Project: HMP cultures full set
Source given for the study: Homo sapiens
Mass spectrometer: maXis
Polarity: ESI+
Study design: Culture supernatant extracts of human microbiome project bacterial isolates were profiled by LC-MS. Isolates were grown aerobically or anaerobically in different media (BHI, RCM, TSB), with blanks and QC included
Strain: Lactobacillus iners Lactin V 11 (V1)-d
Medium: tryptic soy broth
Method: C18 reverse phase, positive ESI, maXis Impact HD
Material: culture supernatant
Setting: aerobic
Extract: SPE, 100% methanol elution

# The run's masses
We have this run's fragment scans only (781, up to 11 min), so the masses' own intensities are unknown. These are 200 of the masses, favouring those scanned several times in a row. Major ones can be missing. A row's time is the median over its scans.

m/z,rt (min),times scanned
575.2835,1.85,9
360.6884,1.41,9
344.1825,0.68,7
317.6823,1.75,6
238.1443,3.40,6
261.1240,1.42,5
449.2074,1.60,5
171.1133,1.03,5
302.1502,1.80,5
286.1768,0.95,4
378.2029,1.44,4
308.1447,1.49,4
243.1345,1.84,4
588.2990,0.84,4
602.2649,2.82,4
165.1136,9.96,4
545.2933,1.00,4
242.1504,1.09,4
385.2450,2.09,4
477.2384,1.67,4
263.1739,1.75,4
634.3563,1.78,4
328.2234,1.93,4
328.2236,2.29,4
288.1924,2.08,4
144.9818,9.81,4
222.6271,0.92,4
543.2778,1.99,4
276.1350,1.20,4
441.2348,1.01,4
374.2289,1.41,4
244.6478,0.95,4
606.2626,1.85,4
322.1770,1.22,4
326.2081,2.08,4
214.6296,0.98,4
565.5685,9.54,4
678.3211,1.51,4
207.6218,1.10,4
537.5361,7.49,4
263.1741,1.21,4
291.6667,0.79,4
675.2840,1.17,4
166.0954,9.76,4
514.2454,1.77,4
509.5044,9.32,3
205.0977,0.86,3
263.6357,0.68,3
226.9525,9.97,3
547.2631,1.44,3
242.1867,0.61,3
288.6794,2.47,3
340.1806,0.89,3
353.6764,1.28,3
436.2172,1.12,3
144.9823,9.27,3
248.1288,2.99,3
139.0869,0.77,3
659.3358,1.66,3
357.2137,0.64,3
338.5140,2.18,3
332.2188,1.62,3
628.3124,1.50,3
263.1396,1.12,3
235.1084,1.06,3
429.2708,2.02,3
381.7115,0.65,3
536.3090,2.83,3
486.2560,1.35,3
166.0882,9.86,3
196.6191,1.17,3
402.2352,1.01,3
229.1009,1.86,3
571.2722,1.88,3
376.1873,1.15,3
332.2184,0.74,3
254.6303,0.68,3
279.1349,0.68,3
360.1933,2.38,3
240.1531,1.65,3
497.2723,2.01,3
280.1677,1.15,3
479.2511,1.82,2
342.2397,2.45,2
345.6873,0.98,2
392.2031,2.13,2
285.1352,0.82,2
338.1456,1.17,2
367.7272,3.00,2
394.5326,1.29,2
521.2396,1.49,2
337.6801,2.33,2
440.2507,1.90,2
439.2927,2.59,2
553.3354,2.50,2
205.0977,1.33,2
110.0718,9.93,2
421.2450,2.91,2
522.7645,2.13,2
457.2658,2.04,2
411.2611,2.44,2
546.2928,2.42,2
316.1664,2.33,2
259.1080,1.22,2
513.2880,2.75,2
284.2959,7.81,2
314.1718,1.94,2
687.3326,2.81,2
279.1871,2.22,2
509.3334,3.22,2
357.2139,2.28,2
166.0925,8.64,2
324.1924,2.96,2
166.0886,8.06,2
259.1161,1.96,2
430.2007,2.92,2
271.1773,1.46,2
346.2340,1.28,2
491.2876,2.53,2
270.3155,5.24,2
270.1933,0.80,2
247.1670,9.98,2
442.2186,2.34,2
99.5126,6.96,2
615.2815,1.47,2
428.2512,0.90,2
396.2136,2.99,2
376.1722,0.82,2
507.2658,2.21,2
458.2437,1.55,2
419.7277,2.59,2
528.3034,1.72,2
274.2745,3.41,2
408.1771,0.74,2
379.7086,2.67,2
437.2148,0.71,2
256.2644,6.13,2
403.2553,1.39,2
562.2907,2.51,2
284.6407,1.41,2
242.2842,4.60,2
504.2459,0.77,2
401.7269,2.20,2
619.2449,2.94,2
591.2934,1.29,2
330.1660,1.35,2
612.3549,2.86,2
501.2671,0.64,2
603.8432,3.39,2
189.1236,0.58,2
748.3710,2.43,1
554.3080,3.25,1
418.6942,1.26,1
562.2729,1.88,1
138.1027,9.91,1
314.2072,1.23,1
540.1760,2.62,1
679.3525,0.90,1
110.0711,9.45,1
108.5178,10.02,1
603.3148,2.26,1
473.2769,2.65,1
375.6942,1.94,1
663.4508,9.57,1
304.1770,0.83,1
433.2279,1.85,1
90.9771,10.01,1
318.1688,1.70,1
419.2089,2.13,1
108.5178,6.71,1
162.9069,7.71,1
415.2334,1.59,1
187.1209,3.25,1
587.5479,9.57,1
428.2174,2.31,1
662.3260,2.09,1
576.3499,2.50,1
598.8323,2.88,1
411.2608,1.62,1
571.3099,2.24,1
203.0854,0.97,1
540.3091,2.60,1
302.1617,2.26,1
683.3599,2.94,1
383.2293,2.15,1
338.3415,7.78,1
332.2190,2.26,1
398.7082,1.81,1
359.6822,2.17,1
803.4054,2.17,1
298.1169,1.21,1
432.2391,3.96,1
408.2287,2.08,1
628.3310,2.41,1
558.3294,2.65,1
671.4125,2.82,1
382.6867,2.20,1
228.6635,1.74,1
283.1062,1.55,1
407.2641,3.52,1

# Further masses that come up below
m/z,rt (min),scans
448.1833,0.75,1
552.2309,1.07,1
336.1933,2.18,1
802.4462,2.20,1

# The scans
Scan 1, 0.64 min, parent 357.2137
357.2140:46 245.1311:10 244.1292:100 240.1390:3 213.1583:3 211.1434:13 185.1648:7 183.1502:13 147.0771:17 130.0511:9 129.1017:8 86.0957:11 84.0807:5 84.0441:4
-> Tentatively Ile-Pro-Gln, CCC(C)C(N)C(=O)N1CCCC1C(=O)NC(CCC(N)=O)C(=O)O or a related isomer (C16H28N4O5, [M+H]+). (p = 0.52).
Fragment ions:
84.0441: C4H6NO+
84.0807: C5H10N+
86.0957: C5H12N+
129.1017: C6H13N2O+
147.0771: C5H11N2O3+
185.1648: C10H21N2O+
211.1434: C11H19N2O2+
244.1292: C10H18N3O4+
357.2140: C16H29N4O5+ precursor
Structure candidates for C16H28N4O5 [M+H]+, most likely first:
26% Ile-Pro-Gln, CCC(C)C(N)C(=O)N1CCCC1C(=O)NC(CCC(N)=O)C(=O)O
15% Leu-Pro-Gln, CC(C)CC(N)C(=O)N1CCCC1C(=O)NC(CCC(N)=O)C(=O)O
59% something else

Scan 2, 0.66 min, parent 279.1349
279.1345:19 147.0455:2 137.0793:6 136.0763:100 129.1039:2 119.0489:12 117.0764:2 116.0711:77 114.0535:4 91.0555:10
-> [M+H]+, C14H18N2O4, NC(Cc1ccc(O)cc1)C(=O)N1CCCC1C(=O)O, tyrosyl-proline [level 2] Isomers are not excluded.
Fragment ions:
114.0535: C5H8NO2+ (*N1CCCC1C(=O)O)
116.0711: C5H10NO2+ (*N1CCCC1C(=O)O)
119.0489: C8H7O+
136.0763: C8H10NO+ tyrosine immonium
279.1345: C14H19N2O4+ precursor

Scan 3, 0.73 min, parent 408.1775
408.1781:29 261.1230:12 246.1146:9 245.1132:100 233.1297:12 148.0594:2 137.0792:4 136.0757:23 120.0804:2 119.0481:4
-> Likely Tyr-Pro-Glu, NC(Cc1ccc(O)cc1)C(=O)N1CCCC1C(=O)NC(CCC(=O)O)C(=O)O or a close isomer (C19H25N3O7, [M+H]+). (p = 0.76).
Fragment ions:
119.0481: C8H7O+
136.0757: C8H10NO+
245.1132: C10H17N2O5+
261.1230: C14H17N2O3+
408.1781: C19H26N3O7+ precursor

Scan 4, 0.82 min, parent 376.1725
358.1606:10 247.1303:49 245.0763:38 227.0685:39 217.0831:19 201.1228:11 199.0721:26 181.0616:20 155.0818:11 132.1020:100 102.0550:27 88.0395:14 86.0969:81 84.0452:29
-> Tentatively Glu-Asp-Ile, CCC(C)C(NC(=O)C(CC(=O)O)NC(=O)C(N)CCC(=O)O)C(=O)O or a related isomer (C15H25N3O8, [M+H]+). (p = 0.52).
Fragment ions:
84.0452: C4H6NO+
86.0969: C5H12N+
88.0395: C3H6NO2+
102.0550: C4H8NO2+
132.1020: C6H14NO2+
155.0818: C7H11N2O2+
181.0616: C8H9N2O3+
199.0721: C8H11N2O4+
201.1228: C9H17N2O3+
227.0685: C14H11O3+
245.0763: C9H13N2O6+
247.1303: C13H17N3O2+•
358.1606: C15H24N3O7+
Structure candidates for C15H25N3O8 [M+H]+, most likely first:
28% Glu-Asp-Ile, CCC(C)C(NC(=O)C(CC(=O)O)NC(=O)C(N)CCC(=O)O)C(=O)O
5% Glu-Asp-Leu, CC(C)CC(NC(=O)C(CC(=O)O)NC(=O)C(N)CCC(=O)O)C(=O)O
67% something else

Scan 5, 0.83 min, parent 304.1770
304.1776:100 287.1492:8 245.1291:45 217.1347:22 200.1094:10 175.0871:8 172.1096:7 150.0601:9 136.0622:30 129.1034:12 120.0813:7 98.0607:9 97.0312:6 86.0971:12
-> Tentatively N=C(N)NCCCC1NC(=O)C(Cc2ccccc2)NC1=O or a related isomer (C15H21N5O2, [M+H]+). (p = 0.69).
Fragment ions:
86.0971: C5H12N+
98.0607: C5H8NO+
120.0813: C8H10N+
136.0622: C5H6N5+
175.0871: C10H11N2O+
245.1291: C14H17N2O2+
287.1492: C15H19N4O2+
304.1776: C15H22N5O2+ precursor

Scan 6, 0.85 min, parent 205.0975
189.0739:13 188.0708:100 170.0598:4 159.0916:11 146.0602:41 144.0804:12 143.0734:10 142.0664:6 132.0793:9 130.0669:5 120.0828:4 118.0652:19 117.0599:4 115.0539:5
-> [M+H]+ of Tryptophan (C11H12N2O2); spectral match. NC(Cc1c[nH]c2ccccc12)C(=O)O The spectrum does not separate it from O=C(O)CNCc1c[nH]c2ccccc12.
Fragment ions:
115.0539: C9H7+
118.0652: C8H8N+
132.0793: C9H10N+
144.0804: C10H10N+
146.0602: C9H8NO+
159.0916: C10H11N2+
170.0598: C11H8NO+
188.0708: C11H10NO2+

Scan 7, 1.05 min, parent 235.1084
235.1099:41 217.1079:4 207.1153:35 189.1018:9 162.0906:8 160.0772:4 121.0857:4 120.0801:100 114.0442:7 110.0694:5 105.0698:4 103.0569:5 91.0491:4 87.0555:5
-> Likely CYCLO(-PHE-SER), O=C1NC(Cc2ccccc2)C(=O)NC1CO or a close isomer (C12H14N2O3, [M+H]+). (p = 0.71). Likely class: Carboxylic acids and derivatives.
Fragment ions:
87.0555: C3H7N2O+
105.0698: C8H9+
120.0801: C8H10N+
162.0906: C10H12NO+
189.1018: C11H13N2O+

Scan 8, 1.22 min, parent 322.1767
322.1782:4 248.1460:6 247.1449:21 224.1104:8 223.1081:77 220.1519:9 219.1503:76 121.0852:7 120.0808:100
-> Likely Val-Phe-Gly, CC(C)C(N)C(=O)NC(Cc1ccccc1)C(=O)NCC(=O)O or a close isomer (C16H23N3O4, [M+H]+). (p = 0.79). Likely class: Polypeptides.
Fragment ions:
120.0808: C8H10N+
219.1503: C13H19N2O+
223.1081: C11H15N2O3+
247.1449: C14H19N2O2+
322.1782: C16H24N3O4+ precursor

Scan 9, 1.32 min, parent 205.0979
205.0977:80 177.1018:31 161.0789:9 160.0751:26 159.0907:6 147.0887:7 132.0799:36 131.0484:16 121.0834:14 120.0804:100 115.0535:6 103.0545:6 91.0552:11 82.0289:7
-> Tentatively O=C1CNC(=O)C(Cc2ccccc2)N1 or a related isomer (C11H12N2O2, [M+H]+). (p = 0.54).
Fragment ions:
82.0289: C4H4NO+
103.0545: C8H7+
115.0535: C9H7+
120.0804: C8H10N+
131.0484: C9H7O+
132.0799: C9H10N+
159.0907: C10H11N2+
160.0751: C10H10NO+
177.1018: C10H13N2O+
205.0977: C11H13N2O2+ precursor

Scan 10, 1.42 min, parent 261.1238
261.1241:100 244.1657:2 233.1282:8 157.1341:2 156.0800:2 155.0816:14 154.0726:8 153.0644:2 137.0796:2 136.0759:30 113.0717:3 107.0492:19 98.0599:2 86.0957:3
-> C14H16N2O3, [M+H]+: cyclo(tyrosyl-prolyl) or an isomer (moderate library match). O=C1C(Cc2ccc(O)cc2)N=C(O)C2CCCN12.
Fragment ions:
98.0599: C5H8NO+
107.0492: C7H7O+
113.0717: C5H9N2O+
136.0759: C8H10NO+
153.0644: C7H9N2O2+
154.0726: C7H10N2O2+•
155.0816: C7H11N2O2+
233.1282: C13H17N2O2+
261.1241: C14H17N2O3+ precursor

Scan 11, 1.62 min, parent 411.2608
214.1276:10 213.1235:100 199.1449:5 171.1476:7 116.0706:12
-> Likely CC(C)C(N)C(=O)NC(C(=O)N1CCCC1C(=O)N1CCCC1C(=O)O)C(C)C or a close isomer (C20H34N4O5, [M+H]+). (p = 0.78).
Fragment ions:
116.0706: C5H10NO2+
171.1476: C9H19N2O+
199.1449: C10H19N2O2+
213.1235: C10H17N2O3+

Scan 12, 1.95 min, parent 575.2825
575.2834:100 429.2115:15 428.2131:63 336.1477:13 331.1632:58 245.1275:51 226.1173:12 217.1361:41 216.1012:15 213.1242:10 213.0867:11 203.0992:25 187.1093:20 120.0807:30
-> Likely NC(=O)CCC(NC(=O)C1CCCN1C(=O)C1CCCN1C(=O)C(N)Cc1ccccc1)C(=O)NC(CO)C(=O)O or a close isomer (C27H38N6O8, [M+H]+). (p = 0.72).
Fragment ions:
120.0807: C8H10N+
187.1093: C11H13N3+•
213.1242: C10H17N2O3+
216.1012: C13H14NO2+
226.1173: C10H16N3O3+
245.1275: C14H17N2O2+
331.1632: C18H23N2O4+
336.1477: C11H22N5O7+
428.2131: C18H30N5O7+
429.2115: C22H29N4O5+
575.2834: C27H39N6O8+ precursor

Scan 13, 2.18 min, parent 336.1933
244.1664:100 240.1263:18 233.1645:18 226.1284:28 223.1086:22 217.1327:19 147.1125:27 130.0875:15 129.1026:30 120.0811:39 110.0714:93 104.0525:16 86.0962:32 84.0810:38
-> Tentatively Leu-Phe-Gly, CC(C)CC(N)C(=O)NC(Cc1ccccc1)C(=O)NCC(=O)O or a related isomer (C17H25N3O4, [M+H]+). A better scan would help confirm this. (p = 0.51).
Fragment ions:
84.0810: C5H10N+
86.0962: C5H12N+
110.0714: C5H8N3+
120.0811: C8H10N+
129.1026: C6H13N2O+
147.1125: C6H15N2O2+
217.1327: C13H17N2O+
223.1086: C11H15N2O3+
233.1645: C14H21N2O+
240.1263: C15H16N2O+•
Structure candidates for C17H25N3O4 [M+H]+, most likely first:
31% Leu-Phe-Gly, CC(C)CC(N)C(=O)NC(Cc1ccccc1)C(=O)NCC(=O)O
5% Ile-Phe-Gly, CCC(C)C(N)C(=O)NC(Cc1ccccc1)C(=O)NCC(=O)O
64% something else

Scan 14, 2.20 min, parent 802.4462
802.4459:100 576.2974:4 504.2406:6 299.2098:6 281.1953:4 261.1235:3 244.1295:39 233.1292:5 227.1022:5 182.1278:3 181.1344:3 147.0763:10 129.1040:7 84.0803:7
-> Tentatively CC(NC(=O)C(N)CCCCN)C(=O)NC(C(=O)N1CCCC1C(=O)NC(Cc1ccc(O)cc1)C(=O)N1CCCC1C(=O)NC(CCC(N)=O)C(=O)O)C(C)C or a related isomer (C38H59N9O10, [M+H]+). (p = 0.55).
Fragment ions:
84.0803: C5H10N+
147.0763: C5H11N2O3+
181.1344: C10H17N2O+
182.1278: C9H16N3O+
233.1292: C13H17N2O2+
261.1235: C14H17N2O3+
299.2098: C19H27N2O+
802.4459: C38H60N9O10+ precursor

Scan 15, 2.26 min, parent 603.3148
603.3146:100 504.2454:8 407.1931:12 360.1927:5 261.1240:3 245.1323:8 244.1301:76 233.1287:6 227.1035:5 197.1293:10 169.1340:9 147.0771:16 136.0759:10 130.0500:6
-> Likely CC(C)C(N)C(=O)N1CCCC1C(=O)NC(Cc1ccc(O)cc1)C(=O)N1CCCC1C(=O)NC(CCC(N)=O)C(=O)O or a close isomer (C29H42N6O8, [M+H]+). (p = 0.77).
Fragment ions:
130.0500: C5H8NO3+
136.0759: C8H10NO+
147.0771: C5H11N2O3+
169.1340: C9H17N2O+
197.1293: C10H17N2O2+
233.1287: C13H17N2O2+
261.1240: C14H17N2O3+
504.2454: C24H34N5O7+
603.3146: C29H43N6O8+ precursor

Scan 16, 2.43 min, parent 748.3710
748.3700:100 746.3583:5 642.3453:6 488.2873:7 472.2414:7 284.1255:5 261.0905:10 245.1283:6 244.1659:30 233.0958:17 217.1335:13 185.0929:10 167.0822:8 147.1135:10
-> Tentatively CSCCC(NC(=O)C(N)CCC(=O)O)C(=O)N1CCCC1C(=O)NC(Cc1ccccc1)C(=O)N1CCCC1C(=O)NC(CCCCN)C(=O)O or a related isomer (C35H53N7O9S, [M+H]+). (p = 0.69). Likely class: Polypeptides.
Fragment ions:
147.1135: C6H15N2O2+
167.0822: C8H11N2O2+
185.0929: C8H13N2O3+
217.1335: C13H17N2O+
244.1659: C11H22N3O3+
245.1283: C14H17N2O2+
748.3700: C35H54N7O9S+ precursor

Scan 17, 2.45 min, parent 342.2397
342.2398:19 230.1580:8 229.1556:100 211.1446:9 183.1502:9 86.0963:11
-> C17H31N3O4, seen as [M+H]+. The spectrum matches diprotin A, CCC(C)C(N)C(=O)N1CCCC1C(=O)NC(C(=O)O)C(C)CC (MSI level 2). A positional isomer or stereoisomer could give the same spectrum.
Fragment ions:
86.0963: C5H12N+
211.1446: C11H19N2O2+
229.1556: C11H21N2O3+
342.2398: C17H32N3O4+ precursor

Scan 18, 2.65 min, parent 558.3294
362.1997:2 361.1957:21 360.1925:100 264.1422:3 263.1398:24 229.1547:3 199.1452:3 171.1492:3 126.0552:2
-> Likely CC(C)C(N)C(=O)NC(C(=O)N1CCCC1C(=O)N1CCCC1C(=O)NC(Cc1ccccc1)C(=O)O)C(C)C or a close isomer (C29H43N5O6, [M+H]+). (p = 0.78). Likely class: Polypeptides.
Fragment ions:
263.1398: C14H19N2O3+
360.1925: C19H26N3O4+

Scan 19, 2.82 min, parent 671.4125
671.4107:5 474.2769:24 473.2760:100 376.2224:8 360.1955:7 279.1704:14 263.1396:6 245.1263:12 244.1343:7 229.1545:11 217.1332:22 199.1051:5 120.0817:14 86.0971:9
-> Tentatively CC(C)CC(NC(=O)C(Cc1ccccc1)NC(=O)C1CCCN1C(=O)C1CCCN1C(=O)C(NC(=O)C(N)C(C)C)C(C)C)C(=O)O or a related isomer (C35H54N6O7, [M+H]+). (p = 0.56).
Fragment ions:
86.0971: C5H12N+
120.0817: C8H10N+
217.1332: C13H17N2O+
229.1545: C11H21N2O3+
244.1343: C15H18NO2+
263.1396: C14H19N2O3+
279.1704: C15H23N2O3+
360.1955: C24H26NO2+
376.2224: C20H30N3O4+
473.2760: C25H37N4O5+
671.4107: C35H55N6O7+ precursor

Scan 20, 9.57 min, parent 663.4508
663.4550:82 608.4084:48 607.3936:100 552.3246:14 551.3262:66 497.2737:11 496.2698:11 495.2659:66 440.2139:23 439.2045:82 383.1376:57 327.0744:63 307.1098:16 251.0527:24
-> C42H63O4P, [M+H]+: Tris(2,4-di-tert-butylphenyl)phosphate or an isomer (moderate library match). CC(C)(C)c1ccc(OP(=O)(Oc2ccc(C(C)(C)C)cc2C(C)(C)C)Oc2ccc(C(C)(C)C)cc2C(C)(C)C)c(C(C)(C)C)c1.
Fragment ions:
383.1376: C22H24O4P+
439.2045: C26H32O4P+
495.2659: C30H40O4P+
551.3262: C34H48O4P+
607.3936: C38H56O4P+
663.4550: C42H64O4P+ precursor

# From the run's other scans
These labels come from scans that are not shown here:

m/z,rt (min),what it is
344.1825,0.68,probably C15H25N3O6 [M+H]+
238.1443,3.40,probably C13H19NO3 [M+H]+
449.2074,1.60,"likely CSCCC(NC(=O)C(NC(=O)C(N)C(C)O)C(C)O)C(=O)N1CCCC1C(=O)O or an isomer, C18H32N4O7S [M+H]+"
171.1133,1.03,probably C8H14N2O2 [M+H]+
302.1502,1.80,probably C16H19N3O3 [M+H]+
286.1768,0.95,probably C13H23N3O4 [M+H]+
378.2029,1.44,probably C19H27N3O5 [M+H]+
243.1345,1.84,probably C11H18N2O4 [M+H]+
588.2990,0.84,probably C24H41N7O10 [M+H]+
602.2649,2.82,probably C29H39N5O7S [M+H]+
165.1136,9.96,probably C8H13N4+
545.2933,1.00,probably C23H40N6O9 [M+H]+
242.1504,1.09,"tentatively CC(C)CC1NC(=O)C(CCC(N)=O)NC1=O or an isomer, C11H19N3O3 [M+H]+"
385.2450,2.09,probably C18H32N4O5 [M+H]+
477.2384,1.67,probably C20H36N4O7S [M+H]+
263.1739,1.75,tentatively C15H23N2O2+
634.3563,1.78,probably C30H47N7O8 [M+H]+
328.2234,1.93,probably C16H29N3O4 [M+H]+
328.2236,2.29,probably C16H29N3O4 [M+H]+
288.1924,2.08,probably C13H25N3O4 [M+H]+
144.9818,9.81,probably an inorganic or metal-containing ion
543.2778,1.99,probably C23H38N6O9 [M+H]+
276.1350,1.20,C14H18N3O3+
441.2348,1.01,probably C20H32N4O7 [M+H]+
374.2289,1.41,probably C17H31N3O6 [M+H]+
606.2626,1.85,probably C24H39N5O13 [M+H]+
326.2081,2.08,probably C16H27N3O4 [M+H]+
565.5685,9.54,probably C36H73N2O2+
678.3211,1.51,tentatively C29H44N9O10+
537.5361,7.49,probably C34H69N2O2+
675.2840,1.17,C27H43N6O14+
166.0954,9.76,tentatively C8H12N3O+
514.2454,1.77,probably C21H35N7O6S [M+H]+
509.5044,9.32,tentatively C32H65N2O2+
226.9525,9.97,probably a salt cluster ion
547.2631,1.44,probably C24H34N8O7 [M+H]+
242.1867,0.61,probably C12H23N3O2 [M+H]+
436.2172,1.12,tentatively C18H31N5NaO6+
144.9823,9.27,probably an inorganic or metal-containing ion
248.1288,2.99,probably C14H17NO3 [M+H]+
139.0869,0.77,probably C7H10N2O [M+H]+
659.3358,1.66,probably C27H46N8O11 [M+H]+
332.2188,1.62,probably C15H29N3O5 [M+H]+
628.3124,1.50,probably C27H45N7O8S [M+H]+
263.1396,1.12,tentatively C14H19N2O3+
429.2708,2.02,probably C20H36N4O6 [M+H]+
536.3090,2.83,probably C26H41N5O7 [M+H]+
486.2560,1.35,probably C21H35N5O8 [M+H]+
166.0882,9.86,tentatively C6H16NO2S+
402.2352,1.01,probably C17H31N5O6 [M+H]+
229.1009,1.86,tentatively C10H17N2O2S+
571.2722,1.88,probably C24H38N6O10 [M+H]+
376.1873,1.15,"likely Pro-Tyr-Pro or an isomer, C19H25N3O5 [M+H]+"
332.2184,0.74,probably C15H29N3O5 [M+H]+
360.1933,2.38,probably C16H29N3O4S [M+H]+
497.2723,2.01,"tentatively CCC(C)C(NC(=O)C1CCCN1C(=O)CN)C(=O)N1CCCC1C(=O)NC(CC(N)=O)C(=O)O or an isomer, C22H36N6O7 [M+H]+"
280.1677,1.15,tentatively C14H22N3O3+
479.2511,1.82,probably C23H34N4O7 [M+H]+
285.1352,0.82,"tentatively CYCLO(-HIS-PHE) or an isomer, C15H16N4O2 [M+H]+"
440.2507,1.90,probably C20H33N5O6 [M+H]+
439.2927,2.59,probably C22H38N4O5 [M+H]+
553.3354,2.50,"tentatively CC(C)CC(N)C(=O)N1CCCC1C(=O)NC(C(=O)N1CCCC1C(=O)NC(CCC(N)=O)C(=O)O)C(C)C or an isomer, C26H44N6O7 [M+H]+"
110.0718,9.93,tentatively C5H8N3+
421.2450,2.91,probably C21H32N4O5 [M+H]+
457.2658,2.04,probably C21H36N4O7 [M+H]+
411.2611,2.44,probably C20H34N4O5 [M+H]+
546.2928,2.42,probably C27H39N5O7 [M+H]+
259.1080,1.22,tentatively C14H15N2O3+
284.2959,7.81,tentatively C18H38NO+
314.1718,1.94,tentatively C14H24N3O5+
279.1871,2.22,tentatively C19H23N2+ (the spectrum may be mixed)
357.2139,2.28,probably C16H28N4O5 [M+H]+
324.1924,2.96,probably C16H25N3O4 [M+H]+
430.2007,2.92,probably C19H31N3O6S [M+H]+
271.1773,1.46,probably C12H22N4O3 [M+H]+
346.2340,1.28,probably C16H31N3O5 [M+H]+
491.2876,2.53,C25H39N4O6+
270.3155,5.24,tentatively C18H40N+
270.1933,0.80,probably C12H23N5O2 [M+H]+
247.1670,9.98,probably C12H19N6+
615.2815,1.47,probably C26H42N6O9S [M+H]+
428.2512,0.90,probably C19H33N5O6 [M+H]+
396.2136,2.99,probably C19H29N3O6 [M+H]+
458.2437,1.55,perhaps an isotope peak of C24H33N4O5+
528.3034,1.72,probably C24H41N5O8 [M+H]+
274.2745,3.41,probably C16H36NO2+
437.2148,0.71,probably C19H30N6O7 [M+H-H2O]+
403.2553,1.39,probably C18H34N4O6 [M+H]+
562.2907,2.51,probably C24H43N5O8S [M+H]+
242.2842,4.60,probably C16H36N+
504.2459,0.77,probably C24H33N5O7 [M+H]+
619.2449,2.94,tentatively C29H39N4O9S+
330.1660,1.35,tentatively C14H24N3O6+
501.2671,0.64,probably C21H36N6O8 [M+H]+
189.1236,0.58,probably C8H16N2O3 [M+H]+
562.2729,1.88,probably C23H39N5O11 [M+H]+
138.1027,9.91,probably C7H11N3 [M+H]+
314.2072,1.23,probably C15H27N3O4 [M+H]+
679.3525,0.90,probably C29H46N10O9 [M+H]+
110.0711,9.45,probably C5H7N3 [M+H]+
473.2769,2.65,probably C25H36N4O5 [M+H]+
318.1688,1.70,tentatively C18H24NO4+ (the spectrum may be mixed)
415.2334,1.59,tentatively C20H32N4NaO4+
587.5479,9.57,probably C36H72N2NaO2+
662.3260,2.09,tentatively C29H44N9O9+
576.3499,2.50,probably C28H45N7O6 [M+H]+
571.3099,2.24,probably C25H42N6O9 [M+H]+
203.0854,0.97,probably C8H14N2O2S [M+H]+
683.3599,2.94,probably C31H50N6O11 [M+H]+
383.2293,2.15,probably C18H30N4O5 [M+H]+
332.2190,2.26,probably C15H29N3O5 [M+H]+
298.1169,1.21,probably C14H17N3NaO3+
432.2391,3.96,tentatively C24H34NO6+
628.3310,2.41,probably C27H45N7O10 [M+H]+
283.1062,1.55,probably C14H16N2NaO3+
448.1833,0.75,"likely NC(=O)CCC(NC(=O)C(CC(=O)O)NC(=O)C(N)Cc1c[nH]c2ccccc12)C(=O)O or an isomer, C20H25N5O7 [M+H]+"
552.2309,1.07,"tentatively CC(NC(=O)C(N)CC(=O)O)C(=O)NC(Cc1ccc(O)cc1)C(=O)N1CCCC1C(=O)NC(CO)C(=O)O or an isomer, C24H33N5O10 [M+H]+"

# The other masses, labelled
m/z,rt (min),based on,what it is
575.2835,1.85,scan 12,"likely NC(=O)CCC(NC(=O)C1CCCN1C(=O)C1CCCN1C(=O)C(N)Cc1ccccc1)C(=O)NC(CO)C(=O)O or an isomer, C27H38N6O8 [M+H]+"
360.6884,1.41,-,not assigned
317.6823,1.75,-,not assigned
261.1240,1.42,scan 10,"tentatively cyclo(tyrosyl-prolyl) or an isomer, C14H16N2O3 [M+H]+"
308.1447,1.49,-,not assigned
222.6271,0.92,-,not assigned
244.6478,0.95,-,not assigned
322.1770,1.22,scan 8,"likely Val-Phe-Gly or an isomer, C16H23N3O4 [M+H]+"
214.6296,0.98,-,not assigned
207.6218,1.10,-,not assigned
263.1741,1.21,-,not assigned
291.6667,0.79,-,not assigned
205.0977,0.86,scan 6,"putatively Tryptophan or an isomer, C11H12N2O2 [M+H]+"
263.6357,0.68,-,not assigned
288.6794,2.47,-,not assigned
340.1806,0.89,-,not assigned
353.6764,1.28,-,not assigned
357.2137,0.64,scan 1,"tentatively Ile-Pro-Gln or an isomer, C16H28N4O5 [M+H]+"
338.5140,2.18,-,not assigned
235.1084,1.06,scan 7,"likely CYCLO(-PHE-SER) or an isomer, C12H14N2O3 [M+H]+"
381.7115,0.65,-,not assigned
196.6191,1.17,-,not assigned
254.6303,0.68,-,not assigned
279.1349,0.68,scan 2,"putatively tyrosyl-proline, C14H18N2O4 [M+H]+"
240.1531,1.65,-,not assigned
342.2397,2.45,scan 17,"putatively diprotin A or an isomer, C17H31N3O4 [M+H]+"
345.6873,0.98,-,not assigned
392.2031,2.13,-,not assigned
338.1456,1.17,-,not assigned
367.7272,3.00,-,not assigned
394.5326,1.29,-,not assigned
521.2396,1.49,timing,probably [2M+H]+ of the molecule that gives 261.1240 (tentatively cyclo(tyrosyl-prolyl) or an isomer)
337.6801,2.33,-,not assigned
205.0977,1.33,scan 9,"tentatively O=C1CNC(=O)C(Cc2ccccc2)N1 or an isomer, C11H12N2O2 [M+H]+"
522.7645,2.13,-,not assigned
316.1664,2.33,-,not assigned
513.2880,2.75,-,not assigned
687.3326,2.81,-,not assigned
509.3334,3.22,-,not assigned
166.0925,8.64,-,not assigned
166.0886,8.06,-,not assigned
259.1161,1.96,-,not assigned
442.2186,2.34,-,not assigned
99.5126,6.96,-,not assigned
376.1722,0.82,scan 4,"tentatively Glu-Asp-Ile or an isomer, C15H25N3O8 [M+H]+"
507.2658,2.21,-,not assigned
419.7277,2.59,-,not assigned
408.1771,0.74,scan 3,"likely Tyr-Pro-Glu or an isomer, C19H25N3O7 [M+H]+"
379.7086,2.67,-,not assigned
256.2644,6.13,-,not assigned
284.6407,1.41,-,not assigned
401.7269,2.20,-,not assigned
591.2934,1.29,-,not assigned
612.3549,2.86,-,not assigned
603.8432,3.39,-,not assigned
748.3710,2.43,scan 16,"tentatively CSCCC(NC(=O)C(N)CCC(=O)O)C(=O)N1CCCC1C(=O)NC(Cc1ccccc1)C(=O)N1CCCC1C(=O)NC(CCCCN)C(=O)O or an isomer, C35H53N7O9S [M+H]+"
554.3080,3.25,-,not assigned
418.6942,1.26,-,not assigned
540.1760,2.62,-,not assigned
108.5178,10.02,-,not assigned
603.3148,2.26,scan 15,"likely CC(C)C(N)C(=O)N1CCCC1C(=O)NC(Cc1ccc(O)cc1)C(=O)N1CCCC1C(=O)NC(CCC(N)=O)C(=O)O or an isomer, C29H42N6O8 [M+H]+"
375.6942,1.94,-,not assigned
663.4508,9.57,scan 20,"tentatively Tris(2,4-di-tert-butylphenyl)phosphate or an isomer, C42H63O4P [M+H]+, usually a lab contaminant"
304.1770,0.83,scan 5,"tentatively N=C(N)NCCCC1NC(=O)C(Cc2ccccc2)NC1=O or an isomer, C15H21N5O2 [M+H]+"
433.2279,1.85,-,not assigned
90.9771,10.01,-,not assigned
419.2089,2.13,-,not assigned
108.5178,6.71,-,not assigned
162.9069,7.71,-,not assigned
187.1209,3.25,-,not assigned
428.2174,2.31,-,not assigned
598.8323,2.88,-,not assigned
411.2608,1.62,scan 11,"likely CC(C)C(N)C(=O)NC(C(=O)N1CCCC1C(=O)N1CCCC1C(=O)O)C(C)C or an isomer, C20H34N4O5 [M+H]+"
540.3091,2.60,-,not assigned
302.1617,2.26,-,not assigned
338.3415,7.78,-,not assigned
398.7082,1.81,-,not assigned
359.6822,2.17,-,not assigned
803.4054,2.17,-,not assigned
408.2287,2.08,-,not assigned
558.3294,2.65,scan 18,"likely CC(C)C(N)C(=O)NC(C(=O)N1CCCC1C(=O)N1CCCC1C(=O)NC(Cc1ccccc1)C(=O)O)C(C)C or an isomer, C29H43N5O6 [M+H]+"
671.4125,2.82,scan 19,"tentatively CC(C)CC(NC(=O)C(Cc1ccccc1)NC(=O)C1CCCN1C(=O)C1CCCN1C(=O)C(NC(=O)C(N)C(C)C)C(C)C)C(=O)O or an isomer, C35H54N6O7 [M+H]+"
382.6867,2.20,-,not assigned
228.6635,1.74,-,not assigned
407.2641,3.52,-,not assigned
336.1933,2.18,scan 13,"tentatively Leu-Phe-Gly or an isomer, C17H25N3O4 [M+H]+"
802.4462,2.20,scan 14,"tentatively CC(NC(=O)C(N)CCCCN)C(=O)NC(C(=O)N1CCCC1C(=O)NC(Cc1ccc(O)cc1)C(=O)N1CCCC1C(=O)NC(CCC(N)=O)C(=O)O)C(C)C or an isomer, C38H59N9O10 [M+H]+"

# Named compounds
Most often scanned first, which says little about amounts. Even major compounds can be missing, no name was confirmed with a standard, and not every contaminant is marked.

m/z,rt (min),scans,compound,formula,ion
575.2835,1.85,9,likely NC(=O)CCC(NC(=O)C1CCCN1C(=O)C1CCCN1C(=O)C(N)Cc1ccccc1)C(=O)NC(CO)C(=O)O or an isomer,C27H38N6O8,[M+H]+
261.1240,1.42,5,tentatively cyclo(tyrosyl-prolyl) or an isomer,C14H16N2O3,[M+H]+
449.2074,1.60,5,likely CSCCC(NC(=O)C(NC(=O)C(N)C(C)O)C(C)O)C(=O)N1CCCC1C(=O)O or an isomer,C18H32N4O7S,[M+H]+
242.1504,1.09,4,tentatively CC(C)CC1NC(=O)C(CCC(N)=O)NC1=O or an isomer,C11H19N3O3,[M+H]+
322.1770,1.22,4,likely Val-Phe-Gly or an isomer,C16H23N3O4,[M+H]+
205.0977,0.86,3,putatively Tryptophan or an isomer,C11H12N2O2,[M+H]+
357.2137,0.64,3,tentatively Ile-Pro-Gln or an isomer,C16H28N4O5,[M+H]+
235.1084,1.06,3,likely CYCLO(-PHE-SER) or an isomer,C12H14N2O3,[M+H]+
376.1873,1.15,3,likely Pro-Tyr-Pro or an isomer,C19H25N3O5,[M+H]+
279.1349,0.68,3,putatively tyrosyl-proline,C14H18N2O4,[M+H]+
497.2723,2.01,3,tentatively CCC(C)C(NC(=O)C1CCCN1C(=O)CN)C(=O)N1CCCC1C(=O)NC(CC(N)=O)C(=O)O or an isomer,C22H36N6O7,[M+H]+
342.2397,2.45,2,putatively diprotin A or an isomer,C17H31N3O4,[M+H]+
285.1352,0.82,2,tentatively CYCLO(-HIS-PHE) or an isomer,C15H16N4O2,[M+H]+
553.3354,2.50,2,tentatively CC(C)CC(N)C(=O)N1CCCC1C(=O)NC(C(=O)N1CCCC1C(=O)NC(CCC(N)=O)C(=O)O)C(C)C or an isomer,C26H44N6O7,[M+H]+
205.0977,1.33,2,tentatively O=C1CNC(=O)C(Cc2ccccc2)N1 or an isomer,C11H12N2O2,[M+H]+
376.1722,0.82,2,tentatively Glu-Asp-Ile or an isomer,C15H25N3O8,[M+H]+
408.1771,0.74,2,likely Tyr-Pro-Glu or an isomer,C19H25N3O7,[M+H]+
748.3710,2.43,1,tentatively CSCCC(NC(=O)C(N)CCC(=O)O)C(=O)N1CCCC1C(=O)NC(Cc1ccccc1)C(=O)N1CCCC1C(=O)NC(CCCCN)C(=O)O or an isomer,C35H53N7O9S,[M+H]+
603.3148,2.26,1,likely CC(C)C(N)C(=O)N1CCCC1C(=O)NC(Cc1ccc(O)cc1)C(=O)N1CCCC1C(=O)NC(CCC(N)=O)C(=O)O or an isomer,C29H42N6O8,[M+H]+
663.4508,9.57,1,"tentatively Tris(2,4-di-tert-butylphenyl)phosphate or an isomer, usually a lab contaminant",C42H63O4P,[M+H]+
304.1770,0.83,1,tentatively N=C(N)NCCCC1NC(=O)C(Cc2ccccc2)NC1=O or an isomer,C15H21N5O2,[M+H]+
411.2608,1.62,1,likely CC(C)C(N)C(=O)NC(C(=O)N1CCCC1C(=O)N1CCCC1C(=O)O)C(C)C or an isomer,C20H34N4O5,[M+H]+
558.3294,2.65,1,likely CC(C)C(N)C(=O)NC(C(=O)N1CCCC1C(=O)N1CCCC1C(=O)NC(Cc1ccccc1)C(=O)O)C(C)C or an isomer,C29H43N5O6,[M+H]+
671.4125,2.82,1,tentatively CC(C)CC(NC(=O)C(Cc1ccccc1)NC(=O)C1CCCN1C(=O)C1CCCN1C(=O)C(NC(=O)C(N)C(C)C)C(C)C)C(=O)O or an isomer,C35H54N6O7,[M+H]+
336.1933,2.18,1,tentatively Leu-Phe-Gly or an isomer,C17H25N3O4,[M+H]+
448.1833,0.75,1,likely NC(=O)CCC(NC(=O)C(CC(=O)O)NC(=O)C(N)Cc1c[nH]c2ccccc12)C(=O)O or an isomer,C20H25N5O7,[M+H]+
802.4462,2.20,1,tentatively CC(NC(=O)C(N)CCCCN)C(=O)NC(C(=O)N1CCCC1C(=O)NC(Cc1ccc(O)cc1)C(=O)N1CCCC1C(=O)NC(CCC(N)=O)C(=O)O)C(C)C or an isomer,C38H59N9O10,[M+H]+
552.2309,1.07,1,tentatively CC(NC(=O)C(N)CC(=O)O)C(=O)NC(Cc1ccc(O)cc1)C(=O)N1CCCC1C(=O)NC(CO)C(=O)O or an isomer,C24H33N5O10,[M+H]+